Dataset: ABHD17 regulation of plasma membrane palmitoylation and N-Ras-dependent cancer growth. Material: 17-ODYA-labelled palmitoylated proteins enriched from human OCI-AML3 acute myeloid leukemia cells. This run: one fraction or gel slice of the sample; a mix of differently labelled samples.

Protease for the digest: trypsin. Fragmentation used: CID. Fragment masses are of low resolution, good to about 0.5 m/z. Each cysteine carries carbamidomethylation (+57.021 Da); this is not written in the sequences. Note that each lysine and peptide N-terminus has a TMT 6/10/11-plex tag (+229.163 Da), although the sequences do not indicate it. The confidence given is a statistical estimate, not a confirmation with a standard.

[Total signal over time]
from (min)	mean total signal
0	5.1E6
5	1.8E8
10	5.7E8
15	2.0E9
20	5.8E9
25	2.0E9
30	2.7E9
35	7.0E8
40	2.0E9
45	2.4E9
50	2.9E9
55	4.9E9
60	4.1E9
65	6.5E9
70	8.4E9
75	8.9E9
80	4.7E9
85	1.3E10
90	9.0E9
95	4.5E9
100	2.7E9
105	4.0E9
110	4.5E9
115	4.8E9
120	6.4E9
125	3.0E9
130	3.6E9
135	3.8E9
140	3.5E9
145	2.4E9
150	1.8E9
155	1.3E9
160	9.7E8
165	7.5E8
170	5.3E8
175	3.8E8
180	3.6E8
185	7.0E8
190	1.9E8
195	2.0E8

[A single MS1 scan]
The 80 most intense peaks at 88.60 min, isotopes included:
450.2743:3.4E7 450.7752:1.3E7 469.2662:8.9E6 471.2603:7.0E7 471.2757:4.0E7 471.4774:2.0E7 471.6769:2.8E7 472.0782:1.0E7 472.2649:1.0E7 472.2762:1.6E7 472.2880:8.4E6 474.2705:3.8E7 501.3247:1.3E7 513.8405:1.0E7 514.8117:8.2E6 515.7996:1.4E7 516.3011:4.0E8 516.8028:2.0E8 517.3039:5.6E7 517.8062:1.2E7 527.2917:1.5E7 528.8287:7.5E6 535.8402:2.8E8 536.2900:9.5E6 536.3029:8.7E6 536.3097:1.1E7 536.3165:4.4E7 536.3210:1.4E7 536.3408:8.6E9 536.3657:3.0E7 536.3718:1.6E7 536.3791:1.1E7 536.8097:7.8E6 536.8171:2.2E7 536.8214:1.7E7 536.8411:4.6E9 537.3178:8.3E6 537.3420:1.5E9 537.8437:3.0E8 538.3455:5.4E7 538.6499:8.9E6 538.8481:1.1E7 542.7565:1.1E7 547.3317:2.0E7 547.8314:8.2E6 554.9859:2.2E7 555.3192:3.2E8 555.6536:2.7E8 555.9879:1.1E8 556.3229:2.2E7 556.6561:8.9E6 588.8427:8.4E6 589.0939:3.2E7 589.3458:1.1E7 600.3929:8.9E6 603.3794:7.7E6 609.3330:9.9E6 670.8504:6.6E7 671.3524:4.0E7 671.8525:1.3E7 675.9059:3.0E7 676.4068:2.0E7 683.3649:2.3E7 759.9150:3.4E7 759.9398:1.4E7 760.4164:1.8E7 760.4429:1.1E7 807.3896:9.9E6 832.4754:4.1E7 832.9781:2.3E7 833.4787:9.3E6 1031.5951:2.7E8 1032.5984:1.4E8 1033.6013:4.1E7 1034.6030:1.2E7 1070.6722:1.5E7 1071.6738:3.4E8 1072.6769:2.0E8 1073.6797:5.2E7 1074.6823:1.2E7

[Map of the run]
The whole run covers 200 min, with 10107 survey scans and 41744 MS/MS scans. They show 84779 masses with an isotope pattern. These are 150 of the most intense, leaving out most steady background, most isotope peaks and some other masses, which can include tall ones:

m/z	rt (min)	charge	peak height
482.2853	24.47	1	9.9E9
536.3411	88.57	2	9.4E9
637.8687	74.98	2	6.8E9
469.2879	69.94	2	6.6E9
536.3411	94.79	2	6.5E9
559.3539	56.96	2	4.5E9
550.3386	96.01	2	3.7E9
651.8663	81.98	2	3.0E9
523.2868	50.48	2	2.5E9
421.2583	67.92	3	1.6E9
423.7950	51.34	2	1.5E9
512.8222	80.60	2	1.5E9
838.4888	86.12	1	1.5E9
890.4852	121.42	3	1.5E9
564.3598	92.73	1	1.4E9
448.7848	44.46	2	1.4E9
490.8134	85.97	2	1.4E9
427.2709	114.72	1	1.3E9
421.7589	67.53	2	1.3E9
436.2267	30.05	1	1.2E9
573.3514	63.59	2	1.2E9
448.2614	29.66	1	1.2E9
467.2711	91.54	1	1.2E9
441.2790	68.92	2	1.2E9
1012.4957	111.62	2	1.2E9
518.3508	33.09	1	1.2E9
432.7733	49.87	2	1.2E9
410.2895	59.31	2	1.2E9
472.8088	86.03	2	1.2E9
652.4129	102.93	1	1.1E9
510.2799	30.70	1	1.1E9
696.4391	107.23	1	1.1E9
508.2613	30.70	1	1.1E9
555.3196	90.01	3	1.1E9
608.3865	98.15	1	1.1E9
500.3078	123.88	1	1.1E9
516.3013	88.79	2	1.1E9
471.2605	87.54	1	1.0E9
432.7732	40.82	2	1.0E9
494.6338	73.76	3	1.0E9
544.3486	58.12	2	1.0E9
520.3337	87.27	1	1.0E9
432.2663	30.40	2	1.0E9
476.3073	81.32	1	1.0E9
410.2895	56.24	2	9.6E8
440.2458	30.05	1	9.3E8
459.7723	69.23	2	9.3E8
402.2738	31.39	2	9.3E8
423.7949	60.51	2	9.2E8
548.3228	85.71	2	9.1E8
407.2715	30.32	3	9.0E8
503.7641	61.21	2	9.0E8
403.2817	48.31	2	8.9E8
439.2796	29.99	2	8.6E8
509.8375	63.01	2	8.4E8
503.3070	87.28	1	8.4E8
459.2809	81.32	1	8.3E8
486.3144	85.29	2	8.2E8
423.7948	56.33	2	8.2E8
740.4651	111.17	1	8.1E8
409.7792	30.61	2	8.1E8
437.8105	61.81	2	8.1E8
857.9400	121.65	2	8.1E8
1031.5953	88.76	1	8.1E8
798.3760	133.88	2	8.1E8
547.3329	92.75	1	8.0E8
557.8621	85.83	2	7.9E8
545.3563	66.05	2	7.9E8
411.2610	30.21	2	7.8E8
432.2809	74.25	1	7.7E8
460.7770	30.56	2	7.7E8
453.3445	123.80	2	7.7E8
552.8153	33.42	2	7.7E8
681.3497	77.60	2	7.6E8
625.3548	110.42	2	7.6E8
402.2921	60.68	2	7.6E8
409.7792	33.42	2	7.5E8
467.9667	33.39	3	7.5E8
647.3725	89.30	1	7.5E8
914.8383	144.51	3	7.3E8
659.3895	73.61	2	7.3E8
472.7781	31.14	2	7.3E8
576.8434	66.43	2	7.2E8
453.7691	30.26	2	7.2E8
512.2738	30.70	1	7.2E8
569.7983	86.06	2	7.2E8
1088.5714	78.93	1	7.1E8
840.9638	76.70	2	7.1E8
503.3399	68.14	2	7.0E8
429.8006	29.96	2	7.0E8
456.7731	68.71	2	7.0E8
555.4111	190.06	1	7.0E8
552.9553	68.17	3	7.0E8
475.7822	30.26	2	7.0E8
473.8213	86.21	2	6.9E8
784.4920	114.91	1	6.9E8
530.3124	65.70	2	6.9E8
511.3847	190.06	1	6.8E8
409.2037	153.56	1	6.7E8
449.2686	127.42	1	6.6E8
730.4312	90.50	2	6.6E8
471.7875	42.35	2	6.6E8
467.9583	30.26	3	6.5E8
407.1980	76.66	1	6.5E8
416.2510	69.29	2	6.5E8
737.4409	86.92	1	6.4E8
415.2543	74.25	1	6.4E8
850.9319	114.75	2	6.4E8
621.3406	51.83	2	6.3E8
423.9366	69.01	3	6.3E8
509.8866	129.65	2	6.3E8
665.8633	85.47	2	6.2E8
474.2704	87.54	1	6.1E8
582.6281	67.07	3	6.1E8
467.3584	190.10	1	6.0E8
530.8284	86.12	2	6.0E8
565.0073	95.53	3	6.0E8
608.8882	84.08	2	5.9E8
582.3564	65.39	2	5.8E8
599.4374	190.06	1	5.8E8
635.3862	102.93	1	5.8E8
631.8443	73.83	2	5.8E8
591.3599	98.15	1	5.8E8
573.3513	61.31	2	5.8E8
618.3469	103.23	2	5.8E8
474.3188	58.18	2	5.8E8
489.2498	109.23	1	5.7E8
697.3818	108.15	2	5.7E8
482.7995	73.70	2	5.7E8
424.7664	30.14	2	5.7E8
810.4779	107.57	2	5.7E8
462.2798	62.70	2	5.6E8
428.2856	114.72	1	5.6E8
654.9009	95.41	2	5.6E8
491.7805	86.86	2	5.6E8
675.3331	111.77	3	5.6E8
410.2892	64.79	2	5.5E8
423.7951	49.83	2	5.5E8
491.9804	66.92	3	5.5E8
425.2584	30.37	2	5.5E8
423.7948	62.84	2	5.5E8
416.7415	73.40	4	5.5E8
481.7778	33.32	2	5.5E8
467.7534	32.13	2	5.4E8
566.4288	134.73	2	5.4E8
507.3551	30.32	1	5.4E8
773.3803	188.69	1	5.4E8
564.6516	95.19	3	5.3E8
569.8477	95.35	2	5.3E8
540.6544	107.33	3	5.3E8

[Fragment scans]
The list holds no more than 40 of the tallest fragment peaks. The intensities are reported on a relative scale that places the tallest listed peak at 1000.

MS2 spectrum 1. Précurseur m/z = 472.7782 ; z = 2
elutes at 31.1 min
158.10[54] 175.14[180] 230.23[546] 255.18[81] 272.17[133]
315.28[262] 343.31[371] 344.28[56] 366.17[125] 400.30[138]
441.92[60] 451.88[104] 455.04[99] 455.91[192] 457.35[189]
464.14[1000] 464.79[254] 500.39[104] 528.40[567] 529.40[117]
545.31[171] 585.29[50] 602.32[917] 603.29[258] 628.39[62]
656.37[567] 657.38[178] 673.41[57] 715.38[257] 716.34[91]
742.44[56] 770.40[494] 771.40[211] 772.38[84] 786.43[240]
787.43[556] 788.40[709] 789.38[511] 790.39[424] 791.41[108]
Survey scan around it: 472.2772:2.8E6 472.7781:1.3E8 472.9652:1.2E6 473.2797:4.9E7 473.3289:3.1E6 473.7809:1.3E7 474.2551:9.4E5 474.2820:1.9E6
Candidates, best first:
1. IGGAQNR - confident, 99%
Protein: Macrophage migration inhibitory factor (MIF, P14174)
Explained peaks:
158.10[54] [y1-NH3] 175.14[180] [y1] 230.23[546] [?] 255.18[81] [?] 272.17[133] [y2-NH3]
315.28[262] [a1] 343.31[371] [b1] 344.28[56] [?] 366.17[125] [?] 400.30[138] [b2]
441.92[60] [?] 451.88[104] [?] 455.04[99] [?] 455.91[192] [?] 457.35[189] [b3]
464.14[1000] [precursor-H2O^2+] 464.79[254] [?] 500.39[104] [a4] 528.40[567] [b4] 529.40[117] [b4 iso1]
545.31[171] [y5] 585.29[50] [y6-NH3] 602.32[917] [y6] 603.29[258] [y6 iso1] 628.39[62] [a5]
656.37[567] [b5] 657.38[178] [b5 iso1] 673.41[57] [?] 715.38[257] [?] 716.34[91] [?]
742.44[56] [a6] 770.40[494] [b6] 771.40[211] [b6 iso1] 772.38[84] [?] 786.43[240] [?]
787.43[556] [?] 788.40[709] [?] 789.38[511] [?] 790.39[424] [?] 791.41[108] [?]

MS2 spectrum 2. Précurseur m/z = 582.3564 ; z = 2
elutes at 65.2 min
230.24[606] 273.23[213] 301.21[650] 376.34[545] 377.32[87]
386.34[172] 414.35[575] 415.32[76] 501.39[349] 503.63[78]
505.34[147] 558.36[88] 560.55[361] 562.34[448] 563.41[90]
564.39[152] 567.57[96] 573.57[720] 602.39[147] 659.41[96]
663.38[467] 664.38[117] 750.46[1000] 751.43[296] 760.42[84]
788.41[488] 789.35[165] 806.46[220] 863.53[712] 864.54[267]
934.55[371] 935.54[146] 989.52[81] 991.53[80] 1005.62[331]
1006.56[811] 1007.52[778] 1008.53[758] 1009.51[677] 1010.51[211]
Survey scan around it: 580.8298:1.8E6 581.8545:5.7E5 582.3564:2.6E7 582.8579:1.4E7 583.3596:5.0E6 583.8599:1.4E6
Candidates, best first:
1. ALSTGEK - confident, 99%
Protein: Peptidyl-prolyl cis-trans isomerase A (PPIA, P62937) (or a close relative)
Explained peaks:
230.24[606] [?] 273.23[213] [a1] 301.21[650] [b1] 376.34[545] [y1] 377.32[87] [y1 iso1]
386.34[172] [a2] 414.35[575] [b2] 415.32[76] [b2 iso1] 501.39[349] [b3] 503.63[78] [?]
505.34[147] [y2] 558.36[88] [?] 560.55[361] [?] 562.34[448] [y3] 563.41[90] [y3 iso1]
564.39[152] [?] 567.57[96] [?] 573.57[720] [precursor-H2O^2+] 602.39[147] [b4] 659.41[96] [b5]
663.38[467] [y4] 664.38[117] [y4 iso1] 750.46[1000] [y5] 751.43[296] [y5 iso1] 760.42[84] [a6]
788.41[488] [b6] 789.35[165] [b6 iso1] 806.46[220] [?] 863.53[712] [y6] 864.54[267] [y6 iso1]
934.55[371] [?] 935.54[146] [?] 989.52[81] [?] 991.53[80] [?] 1005.62[331] [?]
1006.56[811] [?] 1007.52[778] [?] 1008.53[758] [?] 1009.51[677] [?] 1010.51[211] [?]

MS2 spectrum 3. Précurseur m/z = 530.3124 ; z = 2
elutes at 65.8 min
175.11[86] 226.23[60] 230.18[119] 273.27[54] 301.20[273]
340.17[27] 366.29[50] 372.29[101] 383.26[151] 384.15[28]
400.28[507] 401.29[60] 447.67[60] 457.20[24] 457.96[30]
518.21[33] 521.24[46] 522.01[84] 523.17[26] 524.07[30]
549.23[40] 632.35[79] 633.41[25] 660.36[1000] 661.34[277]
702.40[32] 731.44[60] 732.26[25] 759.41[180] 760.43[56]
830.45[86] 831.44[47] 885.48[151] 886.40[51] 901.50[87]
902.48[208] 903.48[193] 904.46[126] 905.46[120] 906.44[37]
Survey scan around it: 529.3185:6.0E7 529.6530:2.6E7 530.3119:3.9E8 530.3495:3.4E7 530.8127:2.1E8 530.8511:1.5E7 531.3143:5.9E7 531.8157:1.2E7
Candidates, best first:
1. AVPYPQR - fairly confident, 85%
2. none of these - doubtful, 15%
Protein: Beta-casein (CSN2, P02666, Bos taurus), a common contaminant
Explained peaks:
175.11[86] [y1] 226.23[60] [?] 230.18[119] [?] 273.27[54] [a1] 301.20[273] [b1]
340.17[27] [?] 366.29[50] [?] 372.29[101] [a2] 383.26[151] [y3-NH3 or b2-NH3] 384.15[28] [?]
400.28[507] [b2 or y3] 401.29[60] [?] 447.67[60] [?] 457.20[24] [?] 457.96[30] [?]
518.21[33] [?] 521.24[46] [?] 522.01[84] [?] 523.17[26] [?] 524.07[30] [?]
549.23[40] [?] 632.35[79] [a4] 633.41[25] [?] 660.36[1000] [y5] 661.34[277] [y5 iso1]
702.40[32] [?] 731.44[60] [?] 732.26[25] [?] 759.41[180] [y6] 760.43[56] [y6 iso1]
830.45[86] [?] 831.44[47] [?] 885.48[151] [b6] 886.40[51] [b6 iso1] 901.50[87] [?]
902.48[208] [?] 903.48[193] [?] 904.46[126] [?] 905.46[120] [?] 906.44[37] [?]

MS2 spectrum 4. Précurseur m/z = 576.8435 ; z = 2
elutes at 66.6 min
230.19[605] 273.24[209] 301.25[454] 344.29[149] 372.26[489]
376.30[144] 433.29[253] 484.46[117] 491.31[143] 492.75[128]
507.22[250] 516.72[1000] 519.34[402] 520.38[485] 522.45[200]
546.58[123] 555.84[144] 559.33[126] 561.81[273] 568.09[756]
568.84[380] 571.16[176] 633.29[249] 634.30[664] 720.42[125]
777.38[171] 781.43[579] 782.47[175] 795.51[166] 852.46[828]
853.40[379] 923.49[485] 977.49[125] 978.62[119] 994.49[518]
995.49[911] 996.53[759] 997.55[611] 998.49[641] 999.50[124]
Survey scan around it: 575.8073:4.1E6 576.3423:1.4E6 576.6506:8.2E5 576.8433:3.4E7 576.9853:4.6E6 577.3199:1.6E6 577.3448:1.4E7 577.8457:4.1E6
Candidates, best first:
1. AAFNSGK - confident, 99%
Protein: Glyceraldehyde-3-phosphate dehydrogenase (GAPDH, P04406)
Explained peaks:
230.19[605] [?] 273.24[209] [a1] 301.25[454] [b1] 344.29[149] [a2] 372.26[489] [b2]
376.30[144] [y1] 433.29[253] [y2] 484.46[117] [?] 491.31[143] [a3] 492.75[128] [?]
507.22[250] [?] 516.72[1000] [?] 519.34[402] [b3] 520.38[485] [y3] 522.45[200] [?]
546.58[123] [?] 555.84[144] [?] 559.33[126] [?] 561.81[273] [?] 568.09[756] [precursor-H2O^2+]
568.84[380] [?] 571.16[176] [?] 633.29[249] [b4] 634.30[664] [y4] 720.42[125] [b5]
777.38[171] [b6] 781.43[579] [y5] 782.47[175] [y5 iso1] 795.51[166] [?] 852.46[828] [y6]
853.40[379] [y6 iso1] 923.49[485] [?] 977.49[125] [?] 978.62[119] [?] 994.49[518] [?]
995.49[911] [?] 996.53[759] [?] 997.55[611] [?] 998.49[641] [?] 999.50[124] [?]

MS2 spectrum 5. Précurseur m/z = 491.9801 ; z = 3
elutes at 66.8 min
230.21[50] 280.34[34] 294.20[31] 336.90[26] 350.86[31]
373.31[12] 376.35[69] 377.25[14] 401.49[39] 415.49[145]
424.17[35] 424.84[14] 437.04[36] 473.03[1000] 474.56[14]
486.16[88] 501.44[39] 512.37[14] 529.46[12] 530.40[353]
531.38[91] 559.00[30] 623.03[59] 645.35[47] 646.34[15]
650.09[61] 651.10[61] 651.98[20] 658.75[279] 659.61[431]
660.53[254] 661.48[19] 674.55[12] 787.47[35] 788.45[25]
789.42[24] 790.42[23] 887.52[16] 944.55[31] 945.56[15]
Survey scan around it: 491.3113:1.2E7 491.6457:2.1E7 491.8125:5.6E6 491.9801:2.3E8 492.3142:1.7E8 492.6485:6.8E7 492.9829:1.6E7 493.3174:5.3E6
Candidates, best first:
1. KLEDGPK - confident, 99%
Protein: Elongation factor 1-alpha 1 (EEF1A1, P68104) (or a close relative)
Explained peaks:
230.21[50] [?] 280.34[34] [?] 294.20[31] [b1^2+] 336.90[26] [?] 350.86[31] [b2^2+]
373.31[12] [?] 376.35[69] [y1] 377.25[14] [y1 iso1] 401.49[39] [?] 415.49[145] [b3^2+]
424.17[35] [?] 424.84[14] [?] 437.04[36] [?] 473.03[1000] [b4^2+] 474.56[14] [?]
486.16[88] [precursor-H2O^3+] 501.44[39] [b5^2+] 512.37[14] [?] 529.46[12] [?] 530.40[353] [y3]
531.38[91] [y3 iso1] 559.00[30] [?] 623.03[59] [?] 645.35[47] [y4] 646.34[15] [y4 iso1]
650.09[61] [?] 651.10[61] [?] 651.98[20] [?] 658.75[279] [?] 659.61[431] [?]
660.53[254] [?] 661.48[19] [?] 674.55[12] [?] 787.47[35] [?] 788.45[25] [?]
789.42[24] [?] 790.42[23] [?] 887.52[16] [y6] 944.55[31] [b4] 945.56[15] [b4 iso1]

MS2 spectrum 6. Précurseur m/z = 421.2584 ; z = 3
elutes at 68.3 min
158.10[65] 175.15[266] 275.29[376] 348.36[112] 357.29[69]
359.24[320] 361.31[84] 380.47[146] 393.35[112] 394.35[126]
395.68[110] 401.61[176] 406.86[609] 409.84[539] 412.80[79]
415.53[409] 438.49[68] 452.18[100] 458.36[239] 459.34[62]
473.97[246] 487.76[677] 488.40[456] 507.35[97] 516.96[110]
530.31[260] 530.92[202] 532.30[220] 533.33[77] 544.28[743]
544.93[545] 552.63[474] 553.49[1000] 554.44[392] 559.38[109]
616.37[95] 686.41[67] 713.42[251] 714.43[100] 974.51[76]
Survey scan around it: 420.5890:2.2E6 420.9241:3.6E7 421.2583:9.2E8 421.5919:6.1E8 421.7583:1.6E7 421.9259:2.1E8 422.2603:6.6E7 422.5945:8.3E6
Candidates, best first:
1. YRPGTVALR - confident, 99%
Protein: Histone H3.3 (H3-3A, P84243) (or a close relative)
Explained peaks:
158.10[65] [y1-NH3] 175.15[266] [y1] 275.29[376] [b2^2+] 348.36[112] [y7-H2O^2+] 357.29[69] [y7^2+]
359.24[320] [y3] 361.31[84] [?] 380.47[146] [?] 393.35[112] [b1] 394.35[126] [?]
395.68[110] [?] 401.61[176] [?] 406.86[609] [?] 409.84[539] [?] 412.80[79] [?]
415.53[409] [precursor-H2O^3+] 438.49[68] [?] 452.18[100] [b6^2+] 458.36[239] [y4] 459.34[62] [y4 iso1]
473.97[246] [?] 487.76[677] [b7^2+] 488.40[456] [?] 507.35[97] [?] 516.96[110] [?]
530.31[260] [?] 530.92[202] [?] 532.30[220] [b2-NH3] 533.33[77] [b2-NH3 iso1] 544.28[743] [b8^2+]
544.93[545] [?] 552.63[474] [?] 553.49[1000] [?] 554.44[392] [?] 559.38[109] [y5]
616.37[95] [y6] 686.41[67] [b4-NH3] 713.42[251] [y7] 714.43[100] [y7 iso1] 974.51[76] [b7]

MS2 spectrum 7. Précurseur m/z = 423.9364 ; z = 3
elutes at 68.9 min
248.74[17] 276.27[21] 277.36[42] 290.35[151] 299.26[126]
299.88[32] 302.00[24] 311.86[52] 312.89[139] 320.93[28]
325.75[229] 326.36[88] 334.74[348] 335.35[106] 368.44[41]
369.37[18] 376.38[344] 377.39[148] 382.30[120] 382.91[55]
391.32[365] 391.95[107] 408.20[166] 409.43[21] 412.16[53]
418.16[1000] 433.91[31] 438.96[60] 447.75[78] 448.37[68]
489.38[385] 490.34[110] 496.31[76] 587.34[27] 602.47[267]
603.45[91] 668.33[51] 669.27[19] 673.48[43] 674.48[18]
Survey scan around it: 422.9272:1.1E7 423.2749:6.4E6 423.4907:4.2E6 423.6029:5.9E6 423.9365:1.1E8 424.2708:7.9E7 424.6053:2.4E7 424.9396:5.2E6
Candidates, best first:
1. EHTALLK - confident, 99%
Protein: Large ribosomal subunit protein eL33 (RPL35A, P18077)
Explained peaks:
248.74[17] [?] 276.27[21] [?] 277.36[42] [?] 290.35[151] [?] 299.26[126] [b3^2+]
299.88[32] [?] 302.00[24] [?] 311.86[52] [?] 312.89[139] [?] 320.93[28] [?]
325.75[229] [b4-H2O^2+] 326.36[88] [?] 334.74[348] [b4^2+] 335.35[106] [?] 368.44[41] [?]
369.37[18] [?] 376.38[344] [y1] 377.39[148] [?] 382.30[120] [b5-H2O^2+] 382.91[55] [?]
391.32[365] [b5^2+] 391.95[107] [?] 408.20[166] [?] 409.43[21] [?] 412.16[53] [?]
418.16[1000] [precursor-H2O^3+] 433.91[31] [?] 438.96[60] [?] 447.75[78] [?] 448.37[68] [?]
489.38[385] [y2] 490.34[110] [y2 iso1] 496.31[76] [b2] 587.34[27] [?] 602.47[267] [y3]
603.45[91] [y3 iso1] 668.33[51] [b4] 669.27[19] [b4 iso1] 673.48[43] [y4] 674.48[18] [y4 iso1]

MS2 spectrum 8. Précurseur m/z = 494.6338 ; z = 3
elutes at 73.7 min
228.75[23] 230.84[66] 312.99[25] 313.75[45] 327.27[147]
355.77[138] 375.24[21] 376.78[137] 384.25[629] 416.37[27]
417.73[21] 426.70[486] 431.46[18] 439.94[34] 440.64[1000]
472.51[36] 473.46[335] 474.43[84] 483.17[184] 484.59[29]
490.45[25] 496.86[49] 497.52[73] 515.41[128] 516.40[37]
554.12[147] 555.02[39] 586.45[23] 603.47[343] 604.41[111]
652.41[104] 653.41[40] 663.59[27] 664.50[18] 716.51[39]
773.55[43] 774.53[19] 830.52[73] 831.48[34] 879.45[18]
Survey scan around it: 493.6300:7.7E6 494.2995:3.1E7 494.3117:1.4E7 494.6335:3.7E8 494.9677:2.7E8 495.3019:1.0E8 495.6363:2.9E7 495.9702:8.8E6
Candidates, best first:
1. EGVHGGLINK - confident, 99%
Protein: Profilin-1 (PFN1, P07737)
Explained peaks:
228.75[23] [?] 230.84[66] [?] 312.99[25] [?] 313.75[45] [?] 327.27[147] [?]
355.77[138] [?] 375.24[21] [?] 376.78[137] [?] 384.25[629] [?] 416.37[27] [?]
417.73[21] [?] 426.70[486] [?] 431.46[18] [?] 439.94[34] [?] 440.64[1000] [b7^2+]
472.51[36] [?] 473.46[335] [?] 474.43[84] [?] 483.17[184] [?] 484.59[29] [y7^2+]
490.45[25] [y2] 496.86[49] [b8^2+] 497.52[73] [?] 515.41[128] [b3] 516.40[37] [b3 iso1]
554.12[147] [b9^2+] 555.02[39] [?] 586.45[23] [y3-NH3] 603.47[343] [y3] 604.41[111] [y3 iso1]
652.41[104] [b4] 653.41[40] [b4 iso1] 663.59[27] [?] 664.50[18] [?] 716.51[39] [y4]
773.55[43] [y5] 774.53[19] [y5 iso1] 830.52[73] [y6] 831.48[34] [y6 iso1] 879.45[18] [b7]

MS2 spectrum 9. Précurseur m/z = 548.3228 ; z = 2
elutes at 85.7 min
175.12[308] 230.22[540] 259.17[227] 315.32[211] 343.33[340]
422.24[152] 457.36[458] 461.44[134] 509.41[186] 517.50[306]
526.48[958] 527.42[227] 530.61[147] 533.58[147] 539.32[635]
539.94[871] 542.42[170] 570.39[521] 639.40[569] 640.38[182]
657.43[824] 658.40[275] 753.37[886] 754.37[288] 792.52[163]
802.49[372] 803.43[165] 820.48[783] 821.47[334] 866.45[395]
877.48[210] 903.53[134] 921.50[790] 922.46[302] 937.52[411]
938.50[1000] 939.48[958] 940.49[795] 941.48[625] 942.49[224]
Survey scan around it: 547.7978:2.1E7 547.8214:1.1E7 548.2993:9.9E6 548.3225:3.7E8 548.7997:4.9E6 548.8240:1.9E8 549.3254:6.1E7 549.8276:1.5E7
Candidates, best first:
1. LNISYTR - confident, 99%
Protein: Methylcrotonoyl-CoA carboxylase subunit alpha, mitochondrial (MCCC1, Q96RQ3)
Explained peaks:
175.12[308] [y1] 230.22[540] [?] 259.17[227] [y2-NH3] 315.32[211] [a1] 343.33[340] [b1]
422.24[152] [y3-NH3] 457.36[458] [b2] 461.44[134] [?] 509.41[186] [?] 517.50[306] [?]
526.48[958] [?] 527.42[227] [?] 530.61[147] [?] 533.58[147] [?] 539.32[635] [precursor-H2O^2+]
539.94[871] [?] 542.42[170] [a3] 570.39[521] [b3] 639.40[569] [y5] 640.38[182] [?]
657.43[824] [b4] 658.40[275] [b4 iso1] 753.37[886] [y6] 754.37[288] [y6 iso1] 792.52[163] [a5]
802.49[372] [b5-H2O] 803.43[165] [?] 820.48[783] [b5] 821.47[334] [b5 iso1] 866.45[395] [?]
877.48[210] [?] 903.53[134] [b6-H2O] 921.50[790] [b6] 922.46[302] [b6 iso1] 937.52[411] [?]
938.50[1000] [?] 939.48[958] [?] 940.49[795] [?] 941.48[625] [?] 942.49[224] [?]

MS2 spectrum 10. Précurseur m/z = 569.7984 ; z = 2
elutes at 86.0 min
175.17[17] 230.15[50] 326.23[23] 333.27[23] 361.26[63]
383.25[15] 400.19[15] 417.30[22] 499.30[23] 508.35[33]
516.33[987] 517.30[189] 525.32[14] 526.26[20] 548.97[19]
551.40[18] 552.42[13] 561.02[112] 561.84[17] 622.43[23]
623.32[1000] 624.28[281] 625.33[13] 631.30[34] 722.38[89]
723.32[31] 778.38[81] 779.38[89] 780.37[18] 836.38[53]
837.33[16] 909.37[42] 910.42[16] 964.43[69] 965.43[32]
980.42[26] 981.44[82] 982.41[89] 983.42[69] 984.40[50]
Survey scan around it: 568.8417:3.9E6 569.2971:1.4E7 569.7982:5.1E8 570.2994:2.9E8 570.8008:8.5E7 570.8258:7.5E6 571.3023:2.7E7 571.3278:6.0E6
Candidates, best first:
1. MFDVGGQR - confident, 99%
Protein: Guanine nucleotide-binding protein G(i) subunit alpha-2 (GNAI2, P04899) (or a close relative)
Explained peaks:
175.17[17] [y1] 230.15[50] [?] 326.23[23] [?] 333.27[23] [a1] 361.26[63] [b1]
383.25[15] [?] 400.19[15] [?] 417.30[22] [y4] 499.30[23] [y5-NH3] 508.35[33] [b2]
516.33[987] [y5] 517.30[189] [y5 iso1] 525.32[14] [?] 526.26[20] [?] 548.97[19] [?]
551.40[18] [?] 552.42[13] [?] 561.02[112] [precursor-H2O^2+] 561.84[17] [?] 622.43[23] [?]
623.32[1000] [b3] 624.28[281] [b3 iso1] 625.33[13] [?] 631.30[34] [y6] 722.38[89] [b4]
723.32[31] [b4 iso1] 778.38[81] [y7] 779.38[89] [b5] 780.37[18] [b5 iso1] 836.38[53] [b6]
837.33[16] [b6 iso1] 909.37[42] [?] 910.42[16] [?] 964.43[69] [b7] 965.43[32] [b7 iso1]
980.42[26] [?] 981.44[82] [?] 982.41[89] [?] 983.42[69] [?] 984.40[50] [?]

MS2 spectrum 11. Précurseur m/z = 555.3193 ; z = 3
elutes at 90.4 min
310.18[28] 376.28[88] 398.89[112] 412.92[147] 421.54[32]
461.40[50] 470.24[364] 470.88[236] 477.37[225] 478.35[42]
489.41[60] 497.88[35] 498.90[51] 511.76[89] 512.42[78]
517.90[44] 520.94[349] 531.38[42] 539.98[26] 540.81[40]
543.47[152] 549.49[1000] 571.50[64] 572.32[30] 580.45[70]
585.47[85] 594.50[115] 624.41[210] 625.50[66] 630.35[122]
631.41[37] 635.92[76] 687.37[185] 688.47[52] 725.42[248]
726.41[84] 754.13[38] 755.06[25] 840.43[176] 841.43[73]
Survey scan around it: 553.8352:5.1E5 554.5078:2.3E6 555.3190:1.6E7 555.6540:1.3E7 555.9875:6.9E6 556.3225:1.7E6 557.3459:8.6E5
Candidates, best first:
1. STLVGHDTFTK - confident, 99%
Protein: Streptavidin (P22629, Streptomyces avidinii), a common contaminant
Explained peaks:
310.18[28] [?] 376.28[88] [y1] 398.89[112] [?] 412.92[147] [b6^2+] 421.54[32] [?]
461.40[50] [?] 470.24[364] [b7^2+] 470.88[236] [?] 477.37[225] [y2] 478.35[42] [y2 iso1]
489.41[60] [y6^2+] 497.88[35] [?] 498.90[51] [?] 511.76[89] [b8-H2O^2+] 512.42[78] [?]
517.90[44] [y7^2+] 520.94[349] [b8^2+] 531.38[42] [b3] 539.98[26] [?] 540.81[40] [?]
543.47[152] [?] 549.49[1000] [precursor-H2O^3+] 571.50[64] [?] 572.32[30] [?] 580.45[70] [?]
585.47[85] [b9-H2O^2+] 594.50[115] [b9^2+] 624.41[210] [y3] 625.50[66] [y3 iso1] 630.35[122] [b4]
631.41[37] [b4 iso1] 635.92[76] [?] 687.37[185] [b5] 688.47[52] [b5 iso1] 725.42[248] [y4]
726.41[84] [y4 iso1] 754.13[38] [?] 755.06[25] [?] 840.43[176] [y5] 841.43[73] [y5 iso1]

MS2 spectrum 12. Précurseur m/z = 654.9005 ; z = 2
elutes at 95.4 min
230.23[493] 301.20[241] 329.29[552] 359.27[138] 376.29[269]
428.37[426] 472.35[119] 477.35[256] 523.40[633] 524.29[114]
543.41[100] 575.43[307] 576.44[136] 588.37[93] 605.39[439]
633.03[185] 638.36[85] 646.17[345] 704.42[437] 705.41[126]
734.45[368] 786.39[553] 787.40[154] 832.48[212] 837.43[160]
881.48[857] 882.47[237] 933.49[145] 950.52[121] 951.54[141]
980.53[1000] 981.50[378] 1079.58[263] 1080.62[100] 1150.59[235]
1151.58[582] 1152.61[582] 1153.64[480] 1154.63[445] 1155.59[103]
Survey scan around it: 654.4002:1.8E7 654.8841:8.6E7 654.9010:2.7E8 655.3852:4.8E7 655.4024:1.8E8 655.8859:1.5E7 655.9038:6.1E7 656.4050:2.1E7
Candidates, best first:
1. VVFEQTK - confident, 99%
Protein: Triosephosphate isomerase (TPI1, P60174)
Explained peaks:
230.23[493] [?] 301.20[241] [a1] 329.29[552] [b1] 359.27[138] [y1-NH3] 376.29[269] [y1]
428.37[426] [b2] 472.35[119] [?] 477.35[256] [y2] 523.40[633] [?] 524.29[114] [?]
543.41[100] [?] 575.43[307] [b3] 576.44[136] [b3 iso1] 588.37[93] [y3-NH3] 605.39[439] [y3]
633.03[185] [?] 638.36[85] [?] 646.17[345] [precursor-H2O^2+] 704.42[437] [b4] 705.41[126] [b4 iso1]
734.45[368] [y4] 786.39[553] [?] 787.40[154] [?] 832.48[212] [b5] 837.43[160] [?]
881.48[857] [y5] 882.47[237] [y5 iso1] 933.49[145] [b6] 950.52[121] [?] 951.54[141] [?]
980.53[1000] [y6] 981.50[378] [y6 iso1] 1079.58[263] [?] 1080.62[100] [?] 1150.59[235] [?]
1151.58[582] [?] 1152.61[582] [?] 1153.64[480] [?] 1154.63[445] [?] 1155.59[103] [?]

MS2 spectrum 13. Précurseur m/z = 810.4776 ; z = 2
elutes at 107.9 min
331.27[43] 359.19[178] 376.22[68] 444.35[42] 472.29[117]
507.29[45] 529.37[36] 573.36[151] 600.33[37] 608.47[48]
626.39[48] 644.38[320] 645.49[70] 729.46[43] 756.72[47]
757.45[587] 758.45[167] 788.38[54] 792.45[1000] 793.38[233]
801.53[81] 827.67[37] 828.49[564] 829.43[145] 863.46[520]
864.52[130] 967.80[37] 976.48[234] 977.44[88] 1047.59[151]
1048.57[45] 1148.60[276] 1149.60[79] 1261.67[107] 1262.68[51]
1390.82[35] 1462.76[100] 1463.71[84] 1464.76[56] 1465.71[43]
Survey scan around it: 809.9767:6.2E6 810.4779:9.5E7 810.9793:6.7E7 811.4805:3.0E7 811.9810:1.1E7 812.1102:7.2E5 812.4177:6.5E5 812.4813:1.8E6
Candidates, best first:
1. EITALAPSTMK - confident, 99%
Protein: Actin, cytoplasmic 2 (ACTG1, P63261) (or a close relative)
Explained peaks:
331.27[43] [a1] 359.19[178] [b1] 376.22[68] [y1] 444.35[42] [a2] 472.29[117] [b2]
507.29[45] [y2] 529.37[36] [?] 573.36[151] [b3] 600.33[37] [?] 608.47[48] [y3]
626.39[48] [b4-H2O] 644.38[320] [b4] 645.49[70] [b4 iso1] 729.46[43] [a5] 756.72[47] [?]
757.45[587] [b5] 758.45[167] [b5 iso1] 788.38[54] [?] 792.45[1000] [y5] 793.38[233] [y5 iso1]
801.53[81] [precursor-H2O^2+] 827.67[37] [?] 828.49[564] [b6] 829.43[145] [b6 iso1] 863.46[520] [y6]
864.52[130] [y6 iso1] 967.80[37] [?] 976.48[234] [y7] 977.44[88] [y7 iso1] 1047.59[151] [y8]
1048.57[45] [y8 iso1] 1148.60[276] [y9] 1149.60[79] [y9 iso1] 1261.67[107] [y10] 1262.68[51] [y10 iso1]
1390.82[35] [?] 1462.76[100] [?] 1463.71[84] [?] 1464.76[56] [?] 1465.71[43] [?]

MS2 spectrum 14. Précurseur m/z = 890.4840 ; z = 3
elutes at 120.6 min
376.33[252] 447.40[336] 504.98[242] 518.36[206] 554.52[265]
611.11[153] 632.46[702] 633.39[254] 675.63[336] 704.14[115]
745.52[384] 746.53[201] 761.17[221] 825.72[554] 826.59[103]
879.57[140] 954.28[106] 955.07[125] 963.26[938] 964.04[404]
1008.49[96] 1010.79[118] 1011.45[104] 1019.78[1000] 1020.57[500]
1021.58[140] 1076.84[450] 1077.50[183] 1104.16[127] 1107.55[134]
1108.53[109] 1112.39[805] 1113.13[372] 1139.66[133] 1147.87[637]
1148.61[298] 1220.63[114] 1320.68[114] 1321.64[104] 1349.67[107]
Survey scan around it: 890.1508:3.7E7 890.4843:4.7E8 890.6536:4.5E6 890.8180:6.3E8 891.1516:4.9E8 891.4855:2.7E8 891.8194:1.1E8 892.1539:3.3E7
Candidates, best first:
1. LGEHNIDVLEGNEQFINAAK - confident, 99%
Protein: Trypsin (P00761, Sus scrofa), a common contaminant
Explained peaks:
376.33[252] [y1] 447.40[336] [y2] 504.98[242] [b7^2+] 518.36[206] [y3] 554.52[265] [b8^2+]
611.11[153] [b9^2+] 632.46[702] [y4] 633.39[254] [y4 iso1] 675.63[336] [b10^2+] 704.14[115] [b11^2+]
745.52[384] [y5] 746.53[201] [y5 iso1] 761.17[221] [b12^2+] 825.72[554] [b13^2+] 826.59[103] [?]
879.57[140] [?] 954.28[106] [?] 955.07[125] [?] 963.26[938] [b15^2+] 964.04[404] [?]
1008.49[96] [b7] 1010.79[118] [b16-H2O^2+] 1011.45[104] [?] 1019.78[1000] [b16^2+] 1020.57[500] [?]
1021.58[140] [?] 1076.84[450] [b17^2+] 1077.50[183] [?] 1104.16[127] [?] 1107.55[134] [b8]
1108.53[109] [b8 iso1] 1112.39[805] [b18^2+] 1113.13[372] [?] 1139.66[133] [?] 1147.87[637] [b19^2+]
1148.61[298] [?] 1220.63[114] [b9] 1320.68[114] [y10] 1321.64[104] [y10 iso1] 1349.67[107] [b10]

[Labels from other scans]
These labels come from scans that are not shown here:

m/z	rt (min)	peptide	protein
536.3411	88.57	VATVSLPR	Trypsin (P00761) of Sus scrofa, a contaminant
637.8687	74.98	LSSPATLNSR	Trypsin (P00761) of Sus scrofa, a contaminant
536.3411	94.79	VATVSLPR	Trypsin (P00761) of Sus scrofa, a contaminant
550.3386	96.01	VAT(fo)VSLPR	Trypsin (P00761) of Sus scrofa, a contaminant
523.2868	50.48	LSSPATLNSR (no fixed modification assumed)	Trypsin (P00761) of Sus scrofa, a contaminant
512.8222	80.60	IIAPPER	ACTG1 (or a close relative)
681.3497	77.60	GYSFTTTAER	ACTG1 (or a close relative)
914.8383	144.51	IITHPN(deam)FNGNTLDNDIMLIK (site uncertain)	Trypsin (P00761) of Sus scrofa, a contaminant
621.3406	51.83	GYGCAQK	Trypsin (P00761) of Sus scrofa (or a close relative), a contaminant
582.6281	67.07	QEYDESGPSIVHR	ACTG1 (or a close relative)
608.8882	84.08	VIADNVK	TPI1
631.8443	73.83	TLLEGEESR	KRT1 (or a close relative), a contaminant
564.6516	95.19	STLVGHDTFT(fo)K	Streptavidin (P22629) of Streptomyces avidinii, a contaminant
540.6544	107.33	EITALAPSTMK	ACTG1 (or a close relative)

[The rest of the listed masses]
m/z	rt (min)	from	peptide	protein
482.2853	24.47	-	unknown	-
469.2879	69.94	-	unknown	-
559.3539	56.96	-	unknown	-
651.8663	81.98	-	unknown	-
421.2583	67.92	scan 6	YRPGTVALR	H3-3A (or a close relative)
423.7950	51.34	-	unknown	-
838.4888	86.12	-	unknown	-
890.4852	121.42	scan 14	LGEHNIDVLEGNEQFINAAK	Trypsin (P00761) of Sus scrofa, a contaminant
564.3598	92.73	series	probably an ethoxylated polymer, in a series 44.026 Da apart in neutral mass	-
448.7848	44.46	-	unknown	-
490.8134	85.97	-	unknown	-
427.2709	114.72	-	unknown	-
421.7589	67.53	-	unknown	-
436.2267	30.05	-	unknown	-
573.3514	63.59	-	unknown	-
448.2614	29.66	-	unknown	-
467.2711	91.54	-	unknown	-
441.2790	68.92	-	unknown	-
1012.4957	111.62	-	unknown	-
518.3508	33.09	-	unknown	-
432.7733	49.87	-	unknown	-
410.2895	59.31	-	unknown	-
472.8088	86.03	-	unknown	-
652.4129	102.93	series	probably an ethoxylated polymer, in a series 44.026 Da apart in neutral mass	-
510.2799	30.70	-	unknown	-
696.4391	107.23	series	probably an ethoxylated polymer, in a series 44.026 Da apart in neutral mass	-
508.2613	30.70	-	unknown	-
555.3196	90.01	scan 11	STLVGHDTFTK	Streptavidin (P22629) of Streptomyces avidinii, a contaminant
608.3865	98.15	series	probably an ethoxylated polymer, in a series 44.026 Da apart in neutral mass	-
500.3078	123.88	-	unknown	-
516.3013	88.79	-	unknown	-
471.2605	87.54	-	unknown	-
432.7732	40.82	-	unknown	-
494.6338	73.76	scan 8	EGVHGGLINK	PFN1
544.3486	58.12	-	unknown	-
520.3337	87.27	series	probably an ethoxylated polymer, in a series 44.026 Da apart in neutral mass	-
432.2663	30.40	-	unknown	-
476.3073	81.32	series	probably an ethoxylated polymer, in a series 44.026 Da apart in neutral mass	-
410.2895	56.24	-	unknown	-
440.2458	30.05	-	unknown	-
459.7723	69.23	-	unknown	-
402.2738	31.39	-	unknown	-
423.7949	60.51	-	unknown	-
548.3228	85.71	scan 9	LNISYTR	MCCC1
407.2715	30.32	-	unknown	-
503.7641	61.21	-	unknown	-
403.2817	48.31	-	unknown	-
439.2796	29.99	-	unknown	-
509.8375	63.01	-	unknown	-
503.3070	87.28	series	probably an ethoxylated polymer, in a series 44.026 Da apart in neutral mass	-
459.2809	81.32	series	probably an ethoxylated polymer, in a series 44.026 Da apart in neutral mass	-
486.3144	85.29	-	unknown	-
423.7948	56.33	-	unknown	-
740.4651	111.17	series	probably an ethoxylated polymer, in a series 44.026 Da apart in neutral mass	-
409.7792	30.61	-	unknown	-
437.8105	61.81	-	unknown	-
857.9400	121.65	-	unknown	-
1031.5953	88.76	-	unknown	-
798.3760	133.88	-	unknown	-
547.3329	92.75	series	probably an ethoxylated polymer, in a series 44.026 Da apart in neutral mass	-
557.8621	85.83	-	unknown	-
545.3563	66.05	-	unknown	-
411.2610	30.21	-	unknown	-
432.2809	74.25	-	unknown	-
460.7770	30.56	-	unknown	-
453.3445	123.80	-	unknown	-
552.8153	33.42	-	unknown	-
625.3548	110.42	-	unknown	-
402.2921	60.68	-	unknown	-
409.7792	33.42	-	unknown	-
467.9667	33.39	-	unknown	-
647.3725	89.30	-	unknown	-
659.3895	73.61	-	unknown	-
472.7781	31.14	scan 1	IGGAQNR	MIF
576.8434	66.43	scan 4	AAFNSGK	GAPDH
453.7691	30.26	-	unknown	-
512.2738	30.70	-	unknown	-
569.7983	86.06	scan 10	MFDVGGQR	GNAI2 (or a close relative)
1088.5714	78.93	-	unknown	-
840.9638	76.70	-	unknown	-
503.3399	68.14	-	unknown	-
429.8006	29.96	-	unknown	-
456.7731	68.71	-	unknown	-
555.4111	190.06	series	probably an ethoxylated polymer, in a series 44.026 Da apart in neutral mass	-
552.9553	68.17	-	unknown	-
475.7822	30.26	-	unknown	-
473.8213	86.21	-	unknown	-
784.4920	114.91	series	probably an ethoxylated polymer, in a series 44.026 Da apart in neutral mass	-
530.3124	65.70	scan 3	AVPYPQR	CSN2 of Bos taurus, a contaminant
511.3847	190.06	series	probably an ethoxylated polymer, in a series 44.026 Da apart in neutral mass	-
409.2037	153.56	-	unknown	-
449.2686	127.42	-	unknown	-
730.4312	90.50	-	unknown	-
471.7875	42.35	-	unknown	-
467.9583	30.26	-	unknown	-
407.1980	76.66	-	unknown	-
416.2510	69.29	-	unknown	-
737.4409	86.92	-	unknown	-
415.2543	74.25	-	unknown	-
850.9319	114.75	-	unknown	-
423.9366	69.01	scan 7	EHTALLK	RPL35A
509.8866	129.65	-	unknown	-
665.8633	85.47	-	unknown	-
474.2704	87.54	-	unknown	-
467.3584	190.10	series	probably an ethoxylated polymer, in a series 44.026 Da apart in neutral mass	-
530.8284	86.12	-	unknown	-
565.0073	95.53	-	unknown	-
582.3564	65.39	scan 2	ALSTGEK	PPIA (or a close relative)
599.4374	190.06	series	probably an ethoxylated polymer, in a series 44.026 Da apart in neutral mass	-
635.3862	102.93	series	probably an ethoxylated polymer, in a series 44.026 Da apart in neutral mass	-
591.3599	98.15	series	probably an ethoxylated polymer, in a series 44.026 Da apart in neutral mass	-
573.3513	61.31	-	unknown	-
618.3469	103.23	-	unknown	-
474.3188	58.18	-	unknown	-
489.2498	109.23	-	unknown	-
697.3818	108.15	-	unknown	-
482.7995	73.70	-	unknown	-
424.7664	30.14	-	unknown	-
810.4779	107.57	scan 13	EITALAPSTMK	ACTG1 (or a close relative)
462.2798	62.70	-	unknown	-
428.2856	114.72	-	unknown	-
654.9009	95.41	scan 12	VVFEQTK	TPI1
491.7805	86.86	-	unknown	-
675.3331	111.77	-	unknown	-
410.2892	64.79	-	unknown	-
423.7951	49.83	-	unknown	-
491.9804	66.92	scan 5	KLEDGPK	EEF1A1 (or a close relative)
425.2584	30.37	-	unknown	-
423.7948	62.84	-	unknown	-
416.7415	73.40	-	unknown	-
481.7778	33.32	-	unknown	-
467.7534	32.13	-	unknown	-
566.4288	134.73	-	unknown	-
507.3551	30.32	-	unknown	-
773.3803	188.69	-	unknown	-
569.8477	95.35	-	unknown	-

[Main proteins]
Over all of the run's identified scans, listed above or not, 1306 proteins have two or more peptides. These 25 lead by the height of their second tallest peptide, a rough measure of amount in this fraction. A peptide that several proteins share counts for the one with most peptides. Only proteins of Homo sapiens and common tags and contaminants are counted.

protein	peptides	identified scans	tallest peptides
Trypsin (P00761, Sus scrofa), a common contaminant	30	920	9.4E9 6.8E9 1.5E9
Actin, cytoplasmic 2 (ACTG1, P63261)	42	316	1.5E9 1.0E9 7.7E8
Histone H3.3 (H3-3A, P84243)	12	19	1.6E9 7.0E8 1.0E8
Triosephosphate isomerase (TPI1, P60174)	14	40	5.9E8 5.6E8 8.5E7
Keratin, type II cytoskeletal 1 (KRT1, P04264), a common contaminant	37	83	5.8E8 5.0E8 2.3E8
Glyceraldehyde-3-phosphate dehydrogenase (GAPDH, P04406)	27	78	7.2E8 4.3E8 2.5E8
Large ribosomal subunit protein eL21 (RPL21, P46778)	4	7	4.0E8 3.9E8 1.4E8
Propionyl-CoA carboxylase alpha chain, mitochondrial (PCCA, P05165)	43	97	4.8E8 3.8E8 2.6E8
Keratin, type I cytoskeletal 10 (KRT10, P13645), a common contaminant	39	88	4.0E8 3.7E8 1.8E8
ADP/ATP translocase 2 (SLC25A5, P05141)	11	15	4.6E8 3.5E8 1.2E8
Profilin-1 (PFN1, P07737)	14	46	1.0E9 3.4E8 2.1E8
Heat shock cognate 71 kDa protein (HSPA8, P11142)	22	35	4.6E8 3.4E8 3.0E8
Phosphoglycerate kinase 1 (PGK1, P00558)	25	46	5.2E8 3.3E8 2.4E8
Streptavidin (P22629, Streptomyces avidinii), a common contaminant	21	523	1.1E9 3.2E8 2.6E8
Albumin (ALB, P02769, Bos taurus), a common contaminant	33	65	4.9E8 3.0E8 2.2E8
14-3-3 protein zeta/delta (YWHAZ, P63104)	17	35	3.3E8 3.0E8 1.6E8
Large ribosomal subunit protein uL11 (RPL12, P30050)	8	14	4.1E8 3.0E8 1.4E8
Tubulin beta chain (TUBB, P07437)	23	52	2.7E8 2.7E8 2.6E8
Keratin, type II cytoskeletal 2 epidermal (KRT2, P35908), a common contaminant	48	109	3.0E8 2.5E8 2.4E8
Isoform 3 of Nucleoside diphosphate kinase B (NME2, P22392-2) (or a close relative)	11	31	3.7E8 2.3E8 1.8E8
Protein LYRIC (MTDH, Q86UE4)	29	65	2.5E8 2.2E8 1.3E8
Fructose-bisphosphate aldolase A (ALDOA, P04075)	19	43	3.0E8 2.1E8 9.8E7
Pyruvate carboxylase, mitochondrial (PC, P11498)	40	77	2.3E8 2.0E8 1.8E8
Trifunctional enzyme subunit beta, mitochondrial (HADHB, P55084)	22	43	2.6E8 2.0E8 1.2E8
Elongation factor 1-alpha 1 (EEF1A1, P68104) (or a close relative)	19	39	5.5E8 2.0E8 1.8E8